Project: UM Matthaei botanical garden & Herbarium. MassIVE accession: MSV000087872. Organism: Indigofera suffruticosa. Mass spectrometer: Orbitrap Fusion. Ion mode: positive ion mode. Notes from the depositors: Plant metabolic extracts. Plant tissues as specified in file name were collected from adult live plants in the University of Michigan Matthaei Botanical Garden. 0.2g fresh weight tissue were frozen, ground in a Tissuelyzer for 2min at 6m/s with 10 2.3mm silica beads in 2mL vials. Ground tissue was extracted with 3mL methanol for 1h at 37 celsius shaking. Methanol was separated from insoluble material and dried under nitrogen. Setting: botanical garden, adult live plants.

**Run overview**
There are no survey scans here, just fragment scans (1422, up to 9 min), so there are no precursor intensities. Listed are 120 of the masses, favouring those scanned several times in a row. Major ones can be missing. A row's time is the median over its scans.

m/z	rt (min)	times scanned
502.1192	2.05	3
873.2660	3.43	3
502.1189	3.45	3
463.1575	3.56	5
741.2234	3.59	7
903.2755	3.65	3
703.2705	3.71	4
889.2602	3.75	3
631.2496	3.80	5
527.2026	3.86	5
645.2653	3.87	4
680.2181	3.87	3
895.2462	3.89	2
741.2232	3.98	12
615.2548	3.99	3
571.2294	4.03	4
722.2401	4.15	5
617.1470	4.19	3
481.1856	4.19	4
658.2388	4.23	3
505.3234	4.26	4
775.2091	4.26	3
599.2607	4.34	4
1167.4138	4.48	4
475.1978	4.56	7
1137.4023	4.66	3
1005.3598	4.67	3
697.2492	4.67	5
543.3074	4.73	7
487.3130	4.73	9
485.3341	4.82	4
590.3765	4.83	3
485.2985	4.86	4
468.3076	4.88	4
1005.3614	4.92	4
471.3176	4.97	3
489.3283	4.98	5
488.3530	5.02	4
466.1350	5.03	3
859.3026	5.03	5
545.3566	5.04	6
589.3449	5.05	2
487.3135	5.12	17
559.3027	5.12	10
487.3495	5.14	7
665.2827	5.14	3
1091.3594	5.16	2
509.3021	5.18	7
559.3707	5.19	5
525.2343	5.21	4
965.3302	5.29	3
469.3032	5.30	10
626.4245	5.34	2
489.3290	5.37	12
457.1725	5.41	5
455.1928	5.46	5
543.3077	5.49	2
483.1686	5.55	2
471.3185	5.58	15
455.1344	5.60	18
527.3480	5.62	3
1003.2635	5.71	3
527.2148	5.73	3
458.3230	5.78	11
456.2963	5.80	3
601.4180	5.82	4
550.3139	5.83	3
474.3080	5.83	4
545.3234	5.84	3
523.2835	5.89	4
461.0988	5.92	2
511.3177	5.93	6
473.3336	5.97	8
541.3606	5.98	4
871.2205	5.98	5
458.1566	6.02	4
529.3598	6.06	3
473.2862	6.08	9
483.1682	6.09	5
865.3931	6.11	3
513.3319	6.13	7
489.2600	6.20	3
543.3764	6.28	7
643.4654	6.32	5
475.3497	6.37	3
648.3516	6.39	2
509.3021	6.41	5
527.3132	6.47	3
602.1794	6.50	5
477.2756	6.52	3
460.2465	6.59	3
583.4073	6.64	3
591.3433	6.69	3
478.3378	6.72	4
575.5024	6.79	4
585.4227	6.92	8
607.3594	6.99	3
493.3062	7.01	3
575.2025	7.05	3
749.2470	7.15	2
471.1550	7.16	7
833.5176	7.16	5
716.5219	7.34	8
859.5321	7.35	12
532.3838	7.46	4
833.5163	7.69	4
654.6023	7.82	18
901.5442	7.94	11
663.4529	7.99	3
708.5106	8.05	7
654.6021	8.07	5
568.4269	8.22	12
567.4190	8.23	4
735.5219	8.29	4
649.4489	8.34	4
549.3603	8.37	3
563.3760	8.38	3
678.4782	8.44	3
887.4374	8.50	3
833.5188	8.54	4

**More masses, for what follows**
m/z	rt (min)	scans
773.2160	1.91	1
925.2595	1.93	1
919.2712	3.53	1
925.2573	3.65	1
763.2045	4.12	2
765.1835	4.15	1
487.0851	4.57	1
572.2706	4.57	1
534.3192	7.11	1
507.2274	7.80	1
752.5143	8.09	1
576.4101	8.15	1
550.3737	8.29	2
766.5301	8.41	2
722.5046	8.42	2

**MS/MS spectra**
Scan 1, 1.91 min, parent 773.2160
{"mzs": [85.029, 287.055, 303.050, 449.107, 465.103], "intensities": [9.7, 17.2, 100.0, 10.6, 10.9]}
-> [M+H]+ of C33H40O21; a weak lead is Quercetin 3-galactoside-7-neohesperidoside, CC1OC(OC2C(Oc3cc(O)c4c(=O)c(OC5OC(CO)C(O)C(O)C5O)c(-c5ccc(O)c(O)c5)oc4c3)OC(CO)C(O)C2O)C(O)C(O)C1O or something close to it. (p = 0.53).
Peak assignments:
- m/z 465.103 C21H21O12+
- m/z 449.107 C21H21O11+
- m/z 303.050 C15H11O7+
- m/z 287.055 C15H11O6+
- m/z 85.029 C4H5O2+

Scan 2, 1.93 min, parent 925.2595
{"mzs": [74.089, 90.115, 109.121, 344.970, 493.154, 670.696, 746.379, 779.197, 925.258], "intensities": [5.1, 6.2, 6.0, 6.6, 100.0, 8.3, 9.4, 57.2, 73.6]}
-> [M+Na]+ of C39H50O24; a weak lead is CC1OC(Oc2cc(O)c3c(=O)c(OC4OC(C)C(O)C(O)C4OC4OC(CO)C(O)C(O)C4O)c(-c4ccc(O)cc4)oc3c2)C(OC2OC(CO)C(O)C(O)C2O)C(O)C1O or something close to it. (p = 0.51). Likely class: Flavonoids.
Peak assignments:
- m/z 925.258 C39H50NaO24+ precursor
- m/z 344.970 C9H6NaO13+

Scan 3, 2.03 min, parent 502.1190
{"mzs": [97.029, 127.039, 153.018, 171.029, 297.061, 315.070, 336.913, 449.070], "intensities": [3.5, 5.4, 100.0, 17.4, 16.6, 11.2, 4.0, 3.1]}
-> [M+NH4]+, C20H20O14, O=C(OCC1OC(OC(=O)c2cc(O)c(O)c(O)c2)C(O)C(O)C1O)c1cc(O)c(O)c(O)c1, [3,4,5-trihydroxy-6-(3,4,5-trihydroxybenzoyl)oxyoxan-2-yl]methyl 3,4,5-trihydroxybenzoate [level 2] A positional isomer or stereoisomer could give the same spectrum.
Peak assignments:
- m/z 315.070 C13H15O9+
- m/z 297.061 C13H13O8+
- m/z 171.029 C7H7O5+
- m/z 153.018 C7H5O4+
- m/z 127.039 C6H7O3+
- m/z 97.029 C5H5O2+

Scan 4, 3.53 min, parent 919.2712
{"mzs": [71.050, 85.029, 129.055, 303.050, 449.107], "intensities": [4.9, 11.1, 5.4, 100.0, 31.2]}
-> [M+H]+ of C39H50O25; a weak lead is CC1OC(OCC2OC(OC3C(Oc4c(-c5ccc(O)c(O)c5)oc5cc(OC6OC(C)C(O)C(O)C6O)cc(O)c5c4=O)OC(CO)C(O)C3O)C(O)C(O)C2O)C(O)C(O)C1O or something close to it. (p = 0.53).
Peak assignments:
- m/z 449.107 C21H21O11+
- m/z 303.050 C15H11O7+
- m/z 129.055 C6H9O3+
- m/z 85.029 C4H5O2+
- m/z 71.050 C4H7O+
Structure candidates for C39H50O25 [M+H]+, most likely first:
- CC1OC(OCC2OC(OC3C(Oc4c(-c5ccc(O)c(O)c5)oc5cc(OC6OC(C)C(O)C(O)C6O)cc(O)c5c4=O)OC(CO)C(O)C3O)C(O)C(O)C2O)C(O)C(O)C1O, p=0.14
- CC1OC(OCC2OC(Oc3c(-c4ccc(O)c(O)c4)oc4cc(OC5OC(C)C(O)C(O)C5O)cc(O)c4c3=O)C(OC3OC(CO)C(O)C(O)C3O)C(O)C2O)C(O)C(O)C1O, p=0.05
- Quercetin 3-(glucosyl-(1->4)-rhamnoside) 7-rutinoside, CC1OC(OCC2OC(Oc3cc(O)c4c(=O)c(OC5OC(C)C(OC6OC(CO)C(O)C(O)C6O)C(O)C5O)c(-c5ccc(O)c(O)c5)oc4c3)C(O)C(O)C2O)C(O)C(O)C1O, p=0.05
- CC1OC(Oc2cc(O)c3c(=O)c(OC4OC(COC5OC(C)C(O)C(OC6OC(CO)C(O)C(O)C6O)C5O)C(O)C(O)C4O)c(-c4ccc(O)c(O)c4)oc3c2)C(O)C(O)C1O (in silico), p=0.05
- CC1OC(Oc2cc(O)c3c(=O)c(OC4OC(COC5OC(CO)C(O)C(O)C5O)C(O)C(O)C4OC4OC(C)C(O)C(O)C4O)c(-c4ccc(O)c(O)c4)oc3c2)C(O)C(O)C1O (in silico), p=0.05
- not listed, p=0.66

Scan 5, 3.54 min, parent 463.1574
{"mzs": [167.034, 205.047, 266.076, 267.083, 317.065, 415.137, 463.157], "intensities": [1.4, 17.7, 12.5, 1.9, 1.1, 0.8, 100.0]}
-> Tentatively COc1cc(C(O)C(CO)Oc2c(OC)cc(C(O)C(O)CO)cc2OC)ccc1O (C21H28O10, [M+Na]+). (p = 0.61).
Peak assignments:
- m/z 463.157 C21H28NaO10+ precursor
- m/z 415.137 C20H24NaO8+ (loss of CH4O2)
- m/z 266.076 C11H15NaO6+•
- m/z 205.047 C9H10NaO4+
- m/z 167.034 C8H7O4+
Structure candidates for C21H28O10 [M+Na]+, most likely first:
- COc1cc(C(O)C(CO)Oc2c(OC)cc(C(O)C(O)CO)cc2OC)ccc1O, p=0.61
- not listed, p=0.39

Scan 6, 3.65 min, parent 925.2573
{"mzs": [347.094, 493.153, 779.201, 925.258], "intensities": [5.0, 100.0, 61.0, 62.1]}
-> [M+Na]+ of C39H50O24; a weak lead is CC1OC(OCC2OC(OC3C(Oc4c(-c5ccc(O)cc5)oc5cc(OC6OC(C)C(O)C(O)C6O)cc(O)c5c4=O)OC(CO)C(O)C3O)C(O)C(O)C2O)C(O)C(O)C1O or something close to it. (p = 0.52).
Peak assignments:
- m/z 925.258 C39H50NaO24+ precursor
- m/z 779.201 C33H40NaO20+
- m/z 347.094 C12H20NaO10+

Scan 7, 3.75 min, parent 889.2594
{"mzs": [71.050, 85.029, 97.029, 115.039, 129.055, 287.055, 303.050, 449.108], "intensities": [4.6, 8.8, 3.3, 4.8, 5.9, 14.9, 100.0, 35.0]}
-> [M+H]+ of C38H48O24; a weak lead is CC1OC(OCC2OC(Oc3c(-c4ccc(O)c(O)c4)oc4cc(OC5OC(C)C(O)C(O)C5O)cc(O)c4c3=O)C(OC3OCC(O)C(O)C3O)C(O)C2O)C(O)C(O)C1O or something close to it. (p = 0.52).
Peak assignments:
- m/z 449.108 C21H21O11+
- m/z 303.050 C15H11O7+
- m/z 287.055 C15H11O6+
- m/z 129.055 C6H9O3+
- m/z 115.039 C5H7O3+
- m/z 85.029 C4H5O2+
- m/z 71.050 C4H7O+

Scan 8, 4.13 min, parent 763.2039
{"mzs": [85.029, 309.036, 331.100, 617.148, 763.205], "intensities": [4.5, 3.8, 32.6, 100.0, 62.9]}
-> [M+Na]+ of C33H40O19; a weak lead is CC1OC(Oc2c(-c3ccc(O)cc3)oc3cc(OC4OC(CO)C(O)C(O)C4OC4OC(C)C(O)C(O)C4O)cc(O)c3c2=O)C(O)C(O)C1O or something close to it. (p = 0.52).
Peak assignments:
- m/z 763.205 C33H40NaO19+ precursor
- m/z 617.148 C27H30NaO15+
- m/z 331.100 C12H20NaO9+
- m/z 85.029 C4H5O2+
Structure candidates for C33H40O19 [M+Na]+, most likely first:
- CC1OC(Oc2c(-c3ccc(O)cc3)oc3cc(OC4OC(CO)C(O)C(O)C4OC4OC(C)C(O)C(O)C4O)cc(O)c3c2=O)C(O)C(O)C1O, p=0.29
- Kaempferol-3-Glucoside-2''-Rhamnoside-7-Rhamnoside, CC1OC(Oc2cc(O)c3c(=O)c(OC4OC(CO)C(O)C(O)C4OC4OC(C)C(O)C(O)C4O)c(-c4ccc(O)cc4)oc3c2)C(O)C(O)C1O, p=0.23
- Kaempferol-3-O-robinoside-7-O-rhamnoside, CC1OC(OCC2OC(Oc3c(-c4ccc(O)cc4)oc4cc(OC5OC(C)C(O)C(O)C5O)cc(O)c4c3=O)C(O)C(O)C2O)C(O)C(O)C1O, p=0.19
- not listed, p=0.29

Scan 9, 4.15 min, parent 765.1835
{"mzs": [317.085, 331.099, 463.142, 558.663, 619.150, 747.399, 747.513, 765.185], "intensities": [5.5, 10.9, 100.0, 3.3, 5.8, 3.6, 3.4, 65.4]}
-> quercetin 3-(2G-xylosylrutinoside), CC1OC(OCC2OC(Oc3c(-c4ccc(O)c(O)c4)oc4cc(O)cc(O)c4c3=O)C(OC3OCC(O)C(O)C3O)C(O)C2O)C(O)C(O)C1O or a close isomer (C32H38O20, [M+Na]+). (p = 0.93).
Peak assignments:
- m/z 765.185 C32H38NaO20+ precursor
- m/z 463.142 C17H28NaO13+
- m/z 331.099 C12H20NaO9+
- m/z 317.085 C11H18NaO9+
Structure candidates for C32H38O20 [M+Na]+, most likely first:
- quercetin 3-(2G-xylosylrutinoside), CC1OC(OCC2OC(Oc3c(-c4ccc(O)c(O)c4)oc4cc(O)cc(O)c4c3=O)C(OC3OCC(O)C(O)C3O)C(O)C2O)C(O)C(O)C1O, p=0.08
- CC1OC(OCC2OC(Oc3c(-c4ccc(O)c(O)c4)oc4cc(O)cc(O)c4c3=O)C(OC3OCC(O)(CO)C3O)C(O)C2O)C(O)C(O)C1O, p=0.07
- Helicianeoide B, CC1OC(Oc2c(-c3ccc(O)c(O)c3)oc3cc(O)cc(O)c3c2=O)C(OC2OC(COC3OCC(O)C(O)C3O)C(O)C(O)C2O)C(O)C1O, p=0.04
- CC1OC(OCC2OC(Oc3c(-c4ccc(O)c(O)c4)oc4cc(O)cc(O)c4c3=O)C(O)C(OC3OCC(O)C(O)C3O)C2O)C(O)C(O)C1O, p=0.03
- not listed, p=0.78

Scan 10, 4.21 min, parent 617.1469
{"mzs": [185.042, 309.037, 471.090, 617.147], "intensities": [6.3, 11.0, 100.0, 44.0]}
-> Kaempferol-3-O-glucoside-7-O-rhamnoside, CC1OC(Oc2cc(O)c3c(=O)c(OC4OC(CO)C(O)C(O)C4O)c(-c4ccc(O)cc4)oc3c2)C(O)C(O)C1O or a close isomer (C27H30O15, [M+Na]+). (p = 0.95).
Peak assignments:
- m/z 617.147 C27H30NaO15+ precursor
- m/z 471.090 C21H20NaO11+
- m/z 309.037 C15H10NaO6+
- m/z 185.042 C6H10NaO5+
Structure candidates for C27H30O15 [M+Na]+, most likely first:
- Kaempferol-3-O-glucoside-7-O-rhamnoside, CC1OC(Oc2cc(O)c3c(=O)c(OC4OC(CO)C(O)C(O)C4O)c(-c4ccc(O)cc4)oc3c2)C(O)C(O)C1O, p=0.31
- kaempferol 3-O-rhamnoside-7-O-glucoside, CC1OC(Oc2c(-c3ccc(O)cc3)oc3cc(OC4OC(CO)C(O)C(O)C4O)cc(O)c3c2=O)C(O)C(O)C1O, p=0.11
- CC1OC(Oc2cc(O)cc3oc(-c4ccc(O)cc4)c(OC4OC(CO)C(O)C(O)C4O)c(=O)c23)C(O)C(O)C1O, p=0.03
- not listed, p=0.55

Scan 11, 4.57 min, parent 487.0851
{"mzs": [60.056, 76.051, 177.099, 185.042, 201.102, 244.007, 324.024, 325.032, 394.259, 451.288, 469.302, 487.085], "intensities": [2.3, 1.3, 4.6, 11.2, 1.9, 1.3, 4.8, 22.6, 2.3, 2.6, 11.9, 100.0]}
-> [M+Na]+ of C21H20O12; a weak lead is Hyperoside, O=c1c(OC2OC(CO)C(O)C(O)C2O)c(-c2ccc(O)c(O)c2)oc2cc(O)cc(O)c12 or something close to it. (p = 0.60).
Peak assignments:
- m/z 487.085 C21H20NaO12+ precursor
- m/z 325.032 C15H10NaO7+
- m/z 324.024 C15H9NaO7+•
- m/z 185.042 C6H10NaO5+

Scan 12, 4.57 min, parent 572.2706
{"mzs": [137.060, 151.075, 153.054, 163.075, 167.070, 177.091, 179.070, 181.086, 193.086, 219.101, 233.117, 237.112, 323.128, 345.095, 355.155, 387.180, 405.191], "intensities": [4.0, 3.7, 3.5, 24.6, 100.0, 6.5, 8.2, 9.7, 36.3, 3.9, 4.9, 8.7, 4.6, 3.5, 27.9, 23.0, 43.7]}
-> [M+NH4]+ of C27H38O12; a weak lead is Ssioriside, COc1cc(CC(CO)C(COC2OCC(O)C(O)C2O)Cc2cc(OC)c(O)c(OC)c2)cc(OC)c1O or something close to it. (p = 0.67).
Peak assignments:
- m/z 405.191 C22H29O7+
- m/z 237.112 C13H17O4+
- m/z 233.117 C14H17O3+
- m/z 193.086 C11H13O3+
- m/z 181.086 C10H13O3+
- m/z 179.070 C10H11O3+
- m/z 177.091 C11H13O2+
- m/z 167.070 C9H11O3+
- m/z 163.075 C10H11O2+
- m/z 137.060 C8H9O2+

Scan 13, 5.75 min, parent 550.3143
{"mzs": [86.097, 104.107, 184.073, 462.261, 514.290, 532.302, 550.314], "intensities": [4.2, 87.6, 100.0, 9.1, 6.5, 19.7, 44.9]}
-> Tentatively the lipid LPC 18:3;O2 (C26H48NO9P, [M+H]+). (p = 0.76).
Peak assignments:
- m/z 550.314 C26H49NO9P+ precursor
- m/z 532.302 C26H47NO8P+ (loss of H2O)
- m/z 462.261 C22H41NO7P+ (loss of C4H8O2)
- m/z 184.073 C5H15NO4P+
- m/z 104.107 C5H14NO+
- m/z 86.097 C5H12N+

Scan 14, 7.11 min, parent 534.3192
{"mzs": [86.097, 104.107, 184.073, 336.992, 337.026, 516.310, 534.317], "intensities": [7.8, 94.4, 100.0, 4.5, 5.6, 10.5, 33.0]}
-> Probably PC 18:2, C26H48NO8P, as [M+H]+. (p = 0.88).
Peak assignments:
- m/z 534.317 C26H49NO8P+ precursor
- m/z 516.310 C26H47NO7P+ (loss of H2O)
- m/z 184.073 C5H15NO4P+
- m/z 104.107 C5H14NO+
- m/z 86.097 C5H12N+

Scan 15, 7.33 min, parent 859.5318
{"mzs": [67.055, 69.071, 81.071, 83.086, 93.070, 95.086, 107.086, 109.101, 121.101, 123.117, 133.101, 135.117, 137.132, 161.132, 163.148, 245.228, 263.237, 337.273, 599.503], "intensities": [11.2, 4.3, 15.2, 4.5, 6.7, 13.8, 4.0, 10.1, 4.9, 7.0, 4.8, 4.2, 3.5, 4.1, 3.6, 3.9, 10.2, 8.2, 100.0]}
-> Tentatively the lipid PI 36:4 (C45H79O13P, [M+H]+). (p = 0.70).
Peak assignments:
- m/z 599.503 C39H67O4+
- m/z 337.273 C21H37O3+
- m/z 263.237 C18H31O+
- m/z 161.132 C12H17+
- m/z 135.117 C10H15+
- m/z 133.101 C10H13+
- m/z 123.117 C9H15+
- m/z 121.101 C9H13+
- m/z 109.101 C8H13+
- m/z 95.086 C7H11+
- m/z 93.070 C7H9+
- m/z 83.086 C6H11+
- m/z 81.071 C6H9+
- m/z 69.071 C5H9+
- m/z 67.055 C5H7+

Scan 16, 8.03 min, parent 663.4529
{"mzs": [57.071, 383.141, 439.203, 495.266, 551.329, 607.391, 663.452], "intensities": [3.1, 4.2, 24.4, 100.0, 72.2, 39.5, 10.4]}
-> Putatively Tris(2,4-di-tert-butylphenyl)phosphate (C42H63O4P, [M+H]+): c1(C(C)(C)C)cc(C(C)(C)C)ccc1OP(=O)(Oc1ccc(C(C)(C)C)cc1C(C)(C)C)Oc1ccc(C(C)(C)C)cc1C(C)(C)C.
Peak assignments:
- m/z 663.452 C42H64O4P+ precursor
- m/z 607.391 C38H56O4P+ (loss of C4H8)
- m/z 551.329 C34H48O4P+
- m/z 495.266 C30H40O4P+
- m/z 439.203 C26H32O4P+
- m/z 383.141 C22H24O4P+

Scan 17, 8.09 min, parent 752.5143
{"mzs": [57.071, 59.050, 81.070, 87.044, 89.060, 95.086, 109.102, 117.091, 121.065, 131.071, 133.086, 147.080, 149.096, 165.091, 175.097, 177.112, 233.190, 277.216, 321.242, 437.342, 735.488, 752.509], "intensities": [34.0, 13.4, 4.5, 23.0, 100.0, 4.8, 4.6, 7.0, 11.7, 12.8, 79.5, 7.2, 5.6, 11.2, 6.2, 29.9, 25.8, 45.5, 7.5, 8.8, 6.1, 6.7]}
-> Likely CC(C)(C)CC(C)(C)c1ccc(OCCOCCOCCOCCOCCOCCOCCOCCOCCOCCOCCOCCO)cc1 (C38H70O13, [M+NH4]+). (p = 0.73). Likely class: Benzene and substituted derivatives.
Peak assignments:
- m/z 752.509 C38H74NO13+ precursor
- m/z 735.488 C38H71O13+ (loss of NH3)
- m/z 321.242 C20H33O3+
- m/z 277.216 C18H29O2+
- m/z 233.190 C16H25O+
- m/z 177.112 C8H17O4+
- m/z 175.097 C8H15O4+
- m/z 165.091 C10H13O2+
- m/z 149.096 C10H13O+
- m/z 147.080 C10H11O+
- m/z 133.086 C6H13O3+
- m/z 131.071 C6H11O3+
- m/z 121.065 C8H9O+
- m/z 117.091 C6H13O2+
- m/z 109.102 C8H13+
- m/z 95.086 C7H11+
- m/z 89.060 C4H9O2+
- m/z 87.044 C4H7O2+
- m/z 81.070 C6H9+
- m/z 59.050 C3H7O+
- m/z 57.071 C4H9+
Structure candidates for C38H70O13 [M+NH4]+, most likely first:
- CC(C)(C)CC(C)(C)c1ccc(OCCOCCOCCOCCOCCOCCOCCOCCOCCOCCOCCOCCO)cc1, p=0.73
- CCCCCCCCc1ccc(OCCOCCOCCOCCOCCOCCOCCOCCOCCOCCOCCOCCO)cc1, p=0.04
- not listed, p=0.23

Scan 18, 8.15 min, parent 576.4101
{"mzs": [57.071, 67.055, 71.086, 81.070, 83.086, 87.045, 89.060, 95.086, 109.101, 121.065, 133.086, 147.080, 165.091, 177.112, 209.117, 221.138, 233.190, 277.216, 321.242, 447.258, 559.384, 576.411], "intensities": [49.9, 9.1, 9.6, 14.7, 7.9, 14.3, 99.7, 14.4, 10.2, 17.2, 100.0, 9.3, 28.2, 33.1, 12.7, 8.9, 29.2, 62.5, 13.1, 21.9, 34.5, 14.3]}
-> Tentatively Anapoe-X-114, CC(C)(C)CC(C)(C)c1ccc(OCCOCCOCCOCCOCCOCCOCCOCCO)cc1 (C30H54O9, [M+NH4]+). (p = 0.53).
Peak assignments:
- m/z 576.411 C30H58NO9+ precursor
- m/z 559.384 C30H55O9+ (loss of NH3)
- m/z 447.258 C22H39O9+
- m/z 277.216 C18H29O2+
- m/z 233.190 C16H25O+
- m/z 221.138 C10H21O5+
- m/z 209.117 C12H17O3+
- m/z 177.112 C8H17O4+
- m/z 165.091 C10H13O2+
- m/z 147.080 C10H11O+
- m/z 133.086 C6H13O3+
- m/z 121.065 C8H9O+
- m/z 109.101 C8H13+
- m/z 95.086 C7H11+
- m/z 89.060 C4H9O2+
- m/z 87.045 C4H7O2+
- m/z 83.086 C6H11+
- m/z 81.070 C6H9+
- m/z 71.086 C5H11+
- m/z 67.055 C5H7+
- m/z 57.071 C4H9+
Structure candidates for C30H54O9 [M+NH4]+, most likely first:
- Anapoe-X-114, CC(C)(C)CC(C)(C)c1ccc(OCCOCCOCCOCCOCCOCCOCCOCCO)cc1, p=0.53
- CCCCCCCCc1ccc(OCCOCCOCCOCCOCCOCCOCCOCCO)cc1, p=0.11
- not listed, p=0.36

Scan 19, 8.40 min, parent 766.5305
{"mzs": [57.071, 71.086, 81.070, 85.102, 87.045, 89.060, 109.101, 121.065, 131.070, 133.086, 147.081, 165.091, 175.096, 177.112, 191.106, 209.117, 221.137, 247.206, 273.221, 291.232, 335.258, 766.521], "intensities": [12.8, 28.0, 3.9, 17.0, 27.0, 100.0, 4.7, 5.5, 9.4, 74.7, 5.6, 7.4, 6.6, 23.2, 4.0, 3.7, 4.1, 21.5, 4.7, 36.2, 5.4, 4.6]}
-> [M+NH4]+ of C39H72O13; a weak lead is CCCCCCCCCc1ccc(OCCOCCOCCOCCOCCOCCOCCOCCOCCOCCOCCOCCO)cc1 or something close to it. (p = 0.52).
Peak assignments:
- m/z 335.258 C21H35O3+
- m/z 291.232 C19H31O2+
- m/z 273.221 C19H29O+
- m/z 247.206 C17H27O+
- m/z 177.112 C8H17O4+
- m/z 175.096 C8H15O4+
- m/z 165.091 C10H13O2+
- m/z 147.081 C10H11O+
- m/z 133.086 C6H13O3+
- m/z 131.070 C6H11O3+
- m/z 121.065 C8H9O+
- m/z 109.101 C8H13+
- m/z 89.060 C4H9O2+
- m/z 87.045 C4H7O2+
- m/z 85.102 C6H13+
- m/z 71.086 C5H11+
- m/z 57.071 C4H9+
Structure candidates for C39H72O13 [M+NH4]+, most likely first:
- CCCCCCCCCc1ccc(OCCOCCOCCOCCOCCOCCOCCOCCOCCOCCOCCOCCO)cc1, p=0.33
- CCCCCCC(C)(C)c1ccc(OCCOCCOCCOCCOCCOCCOCCOCCOCCOCCOCCOCCO)cc1, p=0.04
- not listed, p=0.63

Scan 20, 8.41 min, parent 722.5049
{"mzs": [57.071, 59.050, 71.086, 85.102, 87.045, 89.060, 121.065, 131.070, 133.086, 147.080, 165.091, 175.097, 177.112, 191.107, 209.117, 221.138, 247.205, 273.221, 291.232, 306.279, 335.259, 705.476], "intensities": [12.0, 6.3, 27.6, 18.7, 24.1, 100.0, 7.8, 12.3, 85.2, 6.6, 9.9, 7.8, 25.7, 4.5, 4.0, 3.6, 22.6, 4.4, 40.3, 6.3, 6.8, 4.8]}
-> [M+NH4]+ of C37H68O12; a weak lead is CCCCCCCCCc1ccc(OCCOCCOCCOCCOCCOCCOCCOCCOCCOCCOCCO)cc1 or something close to it. (p = 0.52).
Peak assignments:
- m/z 705.476 C37H69O12+ (loss of NH3)
- m/z 335.259 C21H35O3+
- m/z 306.279 C20H36NO+
- m/z 291.232 C19H31O2+
- m/z 273.221 C19H29O+
- m/z 247.205 C17H27O+
- m/z 191.107 C12H15O2+
- m/z 177.112 C8H17O4+
- m/z 175.097 C8H15O4+
- m/z 165.091 C10H13O2+
- m/z 147.080 C10H11O+
- m/z 133.086 C6H13O3+
- m/z 131.070 C6H11O3+
- m/z 121.065 C8H9O+
- m/z 89.060 C4H9O2+
- m/z 87.045 C4H7O2+
- m/z 85.102 C6H13+
- m/z 71.086 C5H11+
- m/z 59.050 C3H7O+
- m/z 57.071 C4H9+
Structure candidates for C37H68O12 [M+NH4]+, most likely first:
- CCCCCCCCCc1ccc(OCCOCCOCCOCCOCCOCCOCCOCCOCCOCCOCCO)cc1, p=0.37
- CCCCCCC(C)(C)c1ccc(OCCOCCOCCOCCOCCOCCOCCOCCOCCOCCOCCO)cc1, p=0.11
- CCC(C)CCC(CC)c1ccc(OCCOCCOCCOCCOCCOCCOCCOCCOCCOCCOCCO)cc1, p=0.06
- not listed, p=0.46

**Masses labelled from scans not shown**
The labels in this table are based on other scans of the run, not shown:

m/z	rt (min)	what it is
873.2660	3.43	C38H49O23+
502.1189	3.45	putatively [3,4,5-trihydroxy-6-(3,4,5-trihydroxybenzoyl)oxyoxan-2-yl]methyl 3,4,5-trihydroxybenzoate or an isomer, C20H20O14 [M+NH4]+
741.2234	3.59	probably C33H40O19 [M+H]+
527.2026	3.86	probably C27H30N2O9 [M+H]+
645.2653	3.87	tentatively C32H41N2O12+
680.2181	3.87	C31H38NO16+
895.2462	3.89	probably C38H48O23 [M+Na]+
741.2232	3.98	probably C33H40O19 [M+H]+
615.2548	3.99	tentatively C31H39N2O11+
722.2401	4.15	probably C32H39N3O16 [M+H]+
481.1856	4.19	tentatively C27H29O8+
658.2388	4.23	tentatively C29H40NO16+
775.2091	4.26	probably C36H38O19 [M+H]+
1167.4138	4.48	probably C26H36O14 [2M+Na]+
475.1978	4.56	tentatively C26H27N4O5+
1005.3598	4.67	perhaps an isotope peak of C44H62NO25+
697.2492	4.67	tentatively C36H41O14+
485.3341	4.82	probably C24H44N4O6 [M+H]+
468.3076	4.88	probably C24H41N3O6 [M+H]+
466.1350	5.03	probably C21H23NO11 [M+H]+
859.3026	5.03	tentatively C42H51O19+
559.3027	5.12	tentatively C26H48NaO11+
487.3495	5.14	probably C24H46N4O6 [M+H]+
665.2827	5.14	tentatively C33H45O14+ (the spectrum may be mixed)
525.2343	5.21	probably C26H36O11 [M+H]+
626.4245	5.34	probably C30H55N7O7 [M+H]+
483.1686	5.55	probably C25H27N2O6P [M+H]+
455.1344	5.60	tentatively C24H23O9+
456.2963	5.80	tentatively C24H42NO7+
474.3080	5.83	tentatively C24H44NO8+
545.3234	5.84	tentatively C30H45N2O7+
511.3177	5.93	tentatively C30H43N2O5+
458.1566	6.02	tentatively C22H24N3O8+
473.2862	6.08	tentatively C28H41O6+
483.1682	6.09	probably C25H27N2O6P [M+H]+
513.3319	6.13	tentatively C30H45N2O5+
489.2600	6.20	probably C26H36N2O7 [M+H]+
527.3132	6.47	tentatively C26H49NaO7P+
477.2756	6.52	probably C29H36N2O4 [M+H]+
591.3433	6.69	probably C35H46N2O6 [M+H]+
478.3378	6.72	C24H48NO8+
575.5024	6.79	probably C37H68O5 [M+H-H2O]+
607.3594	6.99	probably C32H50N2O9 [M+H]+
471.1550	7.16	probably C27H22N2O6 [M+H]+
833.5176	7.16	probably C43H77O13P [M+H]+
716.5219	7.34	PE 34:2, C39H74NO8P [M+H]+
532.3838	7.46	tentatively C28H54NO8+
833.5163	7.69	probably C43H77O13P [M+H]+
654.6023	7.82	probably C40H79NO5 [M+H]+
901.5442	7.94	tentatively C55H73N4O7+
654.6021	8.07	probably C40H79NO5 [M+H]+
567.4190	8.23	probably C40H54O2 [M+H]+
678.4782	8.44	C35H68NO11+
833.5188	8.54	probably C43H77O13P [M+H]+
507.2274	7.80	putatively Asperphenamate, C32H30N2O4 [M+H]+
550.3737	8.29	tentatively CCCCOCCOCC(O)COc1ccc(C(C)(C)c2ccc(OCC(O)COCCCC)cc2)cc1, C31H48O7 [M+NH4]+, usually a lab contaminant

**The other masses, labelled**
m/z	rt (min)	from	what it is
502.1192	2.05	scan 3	putatively [3,4,5-trihydroxy-6-(3,4,5-trihydroxybenzoyl)oxyoxan-2-yl]methyl 3,4,5-trihydroxybenzoate or an isomer, C20H20O14 [M+NH4]+
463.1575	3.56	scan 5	tentatively COc1cc(C(O)C(CO)Oc2c(OC)cc(C(O)C(O)CO)cc2OC)ccc1O, C21H28O10 [M+Na]+
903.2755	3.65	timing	probably [M+H]+ of the molecule that gives 925.2573 (C39H50O24)
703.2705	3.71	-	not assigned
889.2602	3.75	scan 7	tentatively CC1OC(OCC2OC(Oc3c(-c4ccc(O)c(O)c4)oc4cc(OC5OC(C)C(O)C(O)C5O)cc(O)c4c3=O)C(OC3OCC(O)C(O)C3O)C(O)C2O)C(O)C(O)C1O or an isomer, C38H48O24 [M+H]+
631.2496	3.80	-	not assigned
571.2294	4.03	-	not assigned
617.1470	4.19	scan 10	Kaempferol-3-O-glucoside-7-O-rhamnoside or an isomer, C27H30O15 [M+Na]+
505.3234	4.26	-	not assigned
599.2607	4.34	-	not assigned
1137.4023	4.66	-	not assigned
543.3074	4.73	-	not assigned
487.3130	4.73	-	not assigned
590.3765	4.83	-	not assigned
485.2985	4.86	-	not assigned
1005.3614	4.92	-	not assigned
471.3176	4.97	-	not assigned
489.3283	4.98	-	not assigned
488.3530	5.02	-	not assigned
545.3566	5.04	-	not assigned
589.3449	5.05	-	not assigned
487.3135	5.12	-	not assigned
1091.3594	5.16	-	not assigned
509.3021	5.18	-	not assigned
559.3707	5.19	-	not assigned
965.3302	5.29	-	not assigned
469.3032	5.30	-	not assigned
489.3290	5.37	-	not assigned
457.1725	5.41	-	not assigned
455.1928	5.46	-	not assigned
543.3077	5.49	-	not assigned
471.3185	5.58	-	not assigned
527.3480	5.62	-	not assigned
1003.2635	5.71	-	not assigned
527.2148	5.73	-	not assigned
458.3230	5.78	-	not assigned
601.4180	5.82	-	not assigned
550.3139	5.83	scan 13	tentatively LPC 18:3;O2, C26H48NO9P [M+H]+
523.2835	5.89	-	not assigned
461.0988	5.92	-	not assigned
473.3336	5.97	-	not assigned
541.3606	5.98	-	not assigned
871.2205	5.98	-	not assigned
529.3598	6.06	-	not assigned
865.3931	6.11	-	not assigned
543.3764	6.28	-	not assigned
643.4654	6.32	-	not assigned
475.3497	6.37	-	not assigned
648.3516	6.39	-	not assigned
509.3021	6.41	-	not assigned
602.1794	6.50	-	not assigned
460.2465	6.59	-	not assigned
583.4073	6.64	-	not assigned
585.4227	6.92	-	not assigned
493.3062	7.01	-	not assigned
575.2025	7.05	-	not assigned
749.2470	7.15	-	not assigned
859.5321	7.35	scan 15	tentatively PI 36:4, C45H79O13P [M+H]+
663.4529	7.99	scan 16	putatively Tris(2,4-di-tert-butylphenyl)phosphate, C42H63O4P [M+H]+, usually a lab contaminant
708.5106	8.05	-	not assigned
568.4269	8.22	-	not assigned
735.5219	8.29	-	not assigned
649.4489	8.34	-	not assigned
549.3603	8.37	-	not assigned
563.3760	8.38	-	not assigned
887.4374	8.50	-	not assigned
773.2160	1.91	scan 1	tentatively Quercetin 3-galactoside-7-neohesperidoside or an isomer, C33H40O21 [M+H]+
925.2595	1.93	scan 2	tentatively CC1OC(Oc2cc(O)c3c(=O)c(OC4OC(C)C(O)C(O)C4OC4OC(CO)C(O)C(O)C4O)c(-c4ccc(O)cc4)oc3c2)C(OC2OC(CO)C(O)C(O)C2O)C(O)C1O or an isomer, C39H50O24 [M+Na]+
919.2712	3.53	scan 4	tentatively CC1OC(OCC2OC(OC3C(Oc4c(-c5ccc(O)c(O)c5)oc5cc(OC6OC(C)C(O)C(O)C6O)cc(O)c5c4=O)OC(CO)C(O)C3O)C(O)C(O)C2O)C(O)C(O)C1O or an isomer, C39H50O25 [M+H]+
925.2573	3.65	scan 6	tentatively CC1OC(OCC2OC(OC3C(Oc4c(-c5ccc(O)cc5)oc5cc(OC6OC(C)C(O)C(O)C6O)cc(O)c5c4=O)OC(CO)C(O)C3O)C(O)C(O)C2O)C(O)C(O)C1O or an isomer, C39H50O24 [M+Na]+
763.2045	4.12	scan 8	tentatively CC1OC(Oc2c(-c3ccc(O)cc3)oc3cc(OC4OC(CO)C(O)C(O)C4OC4OC(C)C(O)C(O)C4O)cc(O)c3c2=O)C(O)C(O)C1O or an isomer, C33H40O19 [M+Na]+
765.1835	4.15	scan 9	quercetin 3-(2G-xylosylrutinoside) or an isomer, C32H38O20 [M+Na]+
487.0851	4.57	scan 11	tentatively Hyperoside or an isomer, C21H20O12 [M+Na]+
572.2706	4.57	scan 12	tentatively Ssioriside or an isomer, C27H38O12 [M+NH4]+
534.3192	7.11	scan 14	likely PC 18:2, C26H48NO8P [M+H]+
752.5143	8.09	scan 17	likely CC(C)(C)CC(C)(C)c1ccc(OCCOCCOCCOCCOCCOCCOCCOCCOCCOCCOCCOCCO)cc1, C38H70O13 [M+NH4]+, usually a lab contaminant
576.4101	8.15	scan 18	tentatively Anapoe-X-114, C30H54O9 [M+NH4]+, usually a lab contaminant
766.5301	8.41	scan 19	tentatively CCCCCCCCCc1ccc(OCCOCCOCCOCCOCCOCCOCCOCCOCCOCCOCCOCCO)cc1 or an isomer, C39H72O13 [M+NH4]+, usually a lab contaminant
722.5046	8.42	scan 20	tentatively CCCCCCCCCc1ccc(OCCOCCOCCOCCOCCOCCOCCOCCOCCOCCOCCO)cc1 or an isomer, C37H68O12 [M+NH4]+, usually a lab contaminant

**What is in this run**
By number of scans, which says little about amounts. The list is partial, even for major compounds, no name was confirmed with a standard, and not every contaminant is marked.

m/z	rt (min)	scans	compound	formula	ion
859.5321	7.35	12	tentatively PI 36:4	C45H79O13P	[M+H]+
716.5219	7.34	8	PE 34:2	C39H74NO8P	[M+H]+
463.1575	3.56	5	tentatively COc1cc(C(O)C(CO)Oc2c(OC)cc(C(O)C(O)CO)cc2OC)ccc1O	C21H28O10	[M+Na]+
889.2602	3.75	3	tentatively CC1OC(OCC2OC(Oc3c(-c4ccc(O)c(O)c4)oc4cc(OC5OC(C)C(O)C(O)C5O)cc(O)c4c3=O)C(OC3OCC(O)C(O)C3O)C(O)C2O)C(O)C(O)C1O or an isomer	C38H48O24	[M+H]+
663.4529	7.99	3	putatively Tris(2,4-di-tert-butylphenyl)phosphate, usually a lab contaminant	C42H63O4P	[M+H]+
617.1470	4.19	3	Kaempferol-3-O-glucoside-7-O-rhamnoside or an isomer	C27H30O15	[M+Na]+
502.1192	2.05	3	putatively [3,4,5-trihydroxy-6-(3,4,5-trihydroxybenzoyl)oxyoxan-2-yl]methyl 3,4,5-trihydroxybenzoate or an isomer	C20H20O14	[M+NH4]+
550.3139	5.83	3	tentatively LPC 18:3;O2	C26H48NO9P	[M+H]+
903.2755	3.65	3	tentatively CC1OC(OCC2OC(OC3C(Oc4c(-c5ccc(O)cc5)oc5cc(OC6OC(C)C(O)C(O)C6O)cc(O)c5c4=O)OC(CO)C(O)C3O)C(O)C(O)C2O)C(O)C(O)C1O or an isomer	C39H50O24	probably [M+H]+
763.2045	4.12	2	tentatively CC1OC(Oc2c(-c3ccc(O)cc3)oc3cc(OC4OC(CO)C(O)C(O)C4OC4OC(C)C(O)C(O)C4O)cc(O)c3c2=O)C(O)C(O)C1O or an isomer	C33H40O19	[M+Na]+
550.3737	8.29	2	tentatively CCCCOCCOCC(O)COc1ccc(C(C)(C)c2ccc(OCC(O)COCCCC)cc2)cc1, usually a lab contaminant	C31H48O7	[M+NH4]+
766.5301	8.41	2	tentatively CCCCCCCCCc1ccc(OCCOCCOCCOCCOCCOCCOCCOCCOCCOCCOCCOCCO)cc1 or an isomer, usually a lab contaminant	C39H72O13	[M+NH4]+
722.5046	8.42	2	tentatively CCCCCCCCCc1ccc(OCCOCCOCCOCCOCCOCCOCCOCCOCCOCCOCCO)cc1 or an isomer, usually a lab contaminant	C37H68O12	[M+NH4]+
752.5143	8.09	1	likely CC(C)(C)CC(C)(C)c1ccc(OCCOCCOCCOCCOCCOCCOCCOCCOCCOCCOCCOCCO)cc1, usually a lab contaminant	C38H70O13	[M+NH4]+
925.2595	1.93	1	tentatively CC1OC(Oc2cc(O)c3c(=O)c(OC4OC(C)C(O)C(O)C4OC4OC(CO)C(O)C(O)C4O)c(-c4ccc(O)cc4)oc3c2)C(OC2OC(CO)C(O)C(O)C2O)C(O)C1O or an isomer	C39H50O24	[M+Na]+
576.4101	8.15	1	tentatively Anapoe-X-114, usually a lab contaminant	C30H54O9	[M+NH4]+
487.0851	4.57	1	tentatively Hyperoside or an isomer	C21H20O12	[M+Na]+
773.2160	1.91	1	tentatively Quercetin 3-galactoside-7-neohesperidoside or an isomer	C33H40O21	[M+H]+
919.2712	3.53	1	tentatively CC1OC(OCC2OC(OC3C(Oc4c(-c5ccc(O)c(O)c5)oc5cc(OC6OC(C)C(O)C(O)C6O)cc(O)c5c4=O)OC(CO)C(O)C3O)C(O)C(O)C2O)C(O)C(O)C1O or an isomer	C39H50O25	[M+H]+
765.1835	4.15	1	quercetin 3-(2G-xylosylrutinoside) or an isomer	C32H38O20	[M+Na]+
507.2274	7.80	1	putatively Asperphenamate	C32H30N2O4	[M+H]+
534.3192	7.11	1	likely PC 18:2	C26H48NO8P	[M+H]+
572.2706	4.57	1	tentatively Ssioriside or an isomer	C27H38O12	[M+NH4]+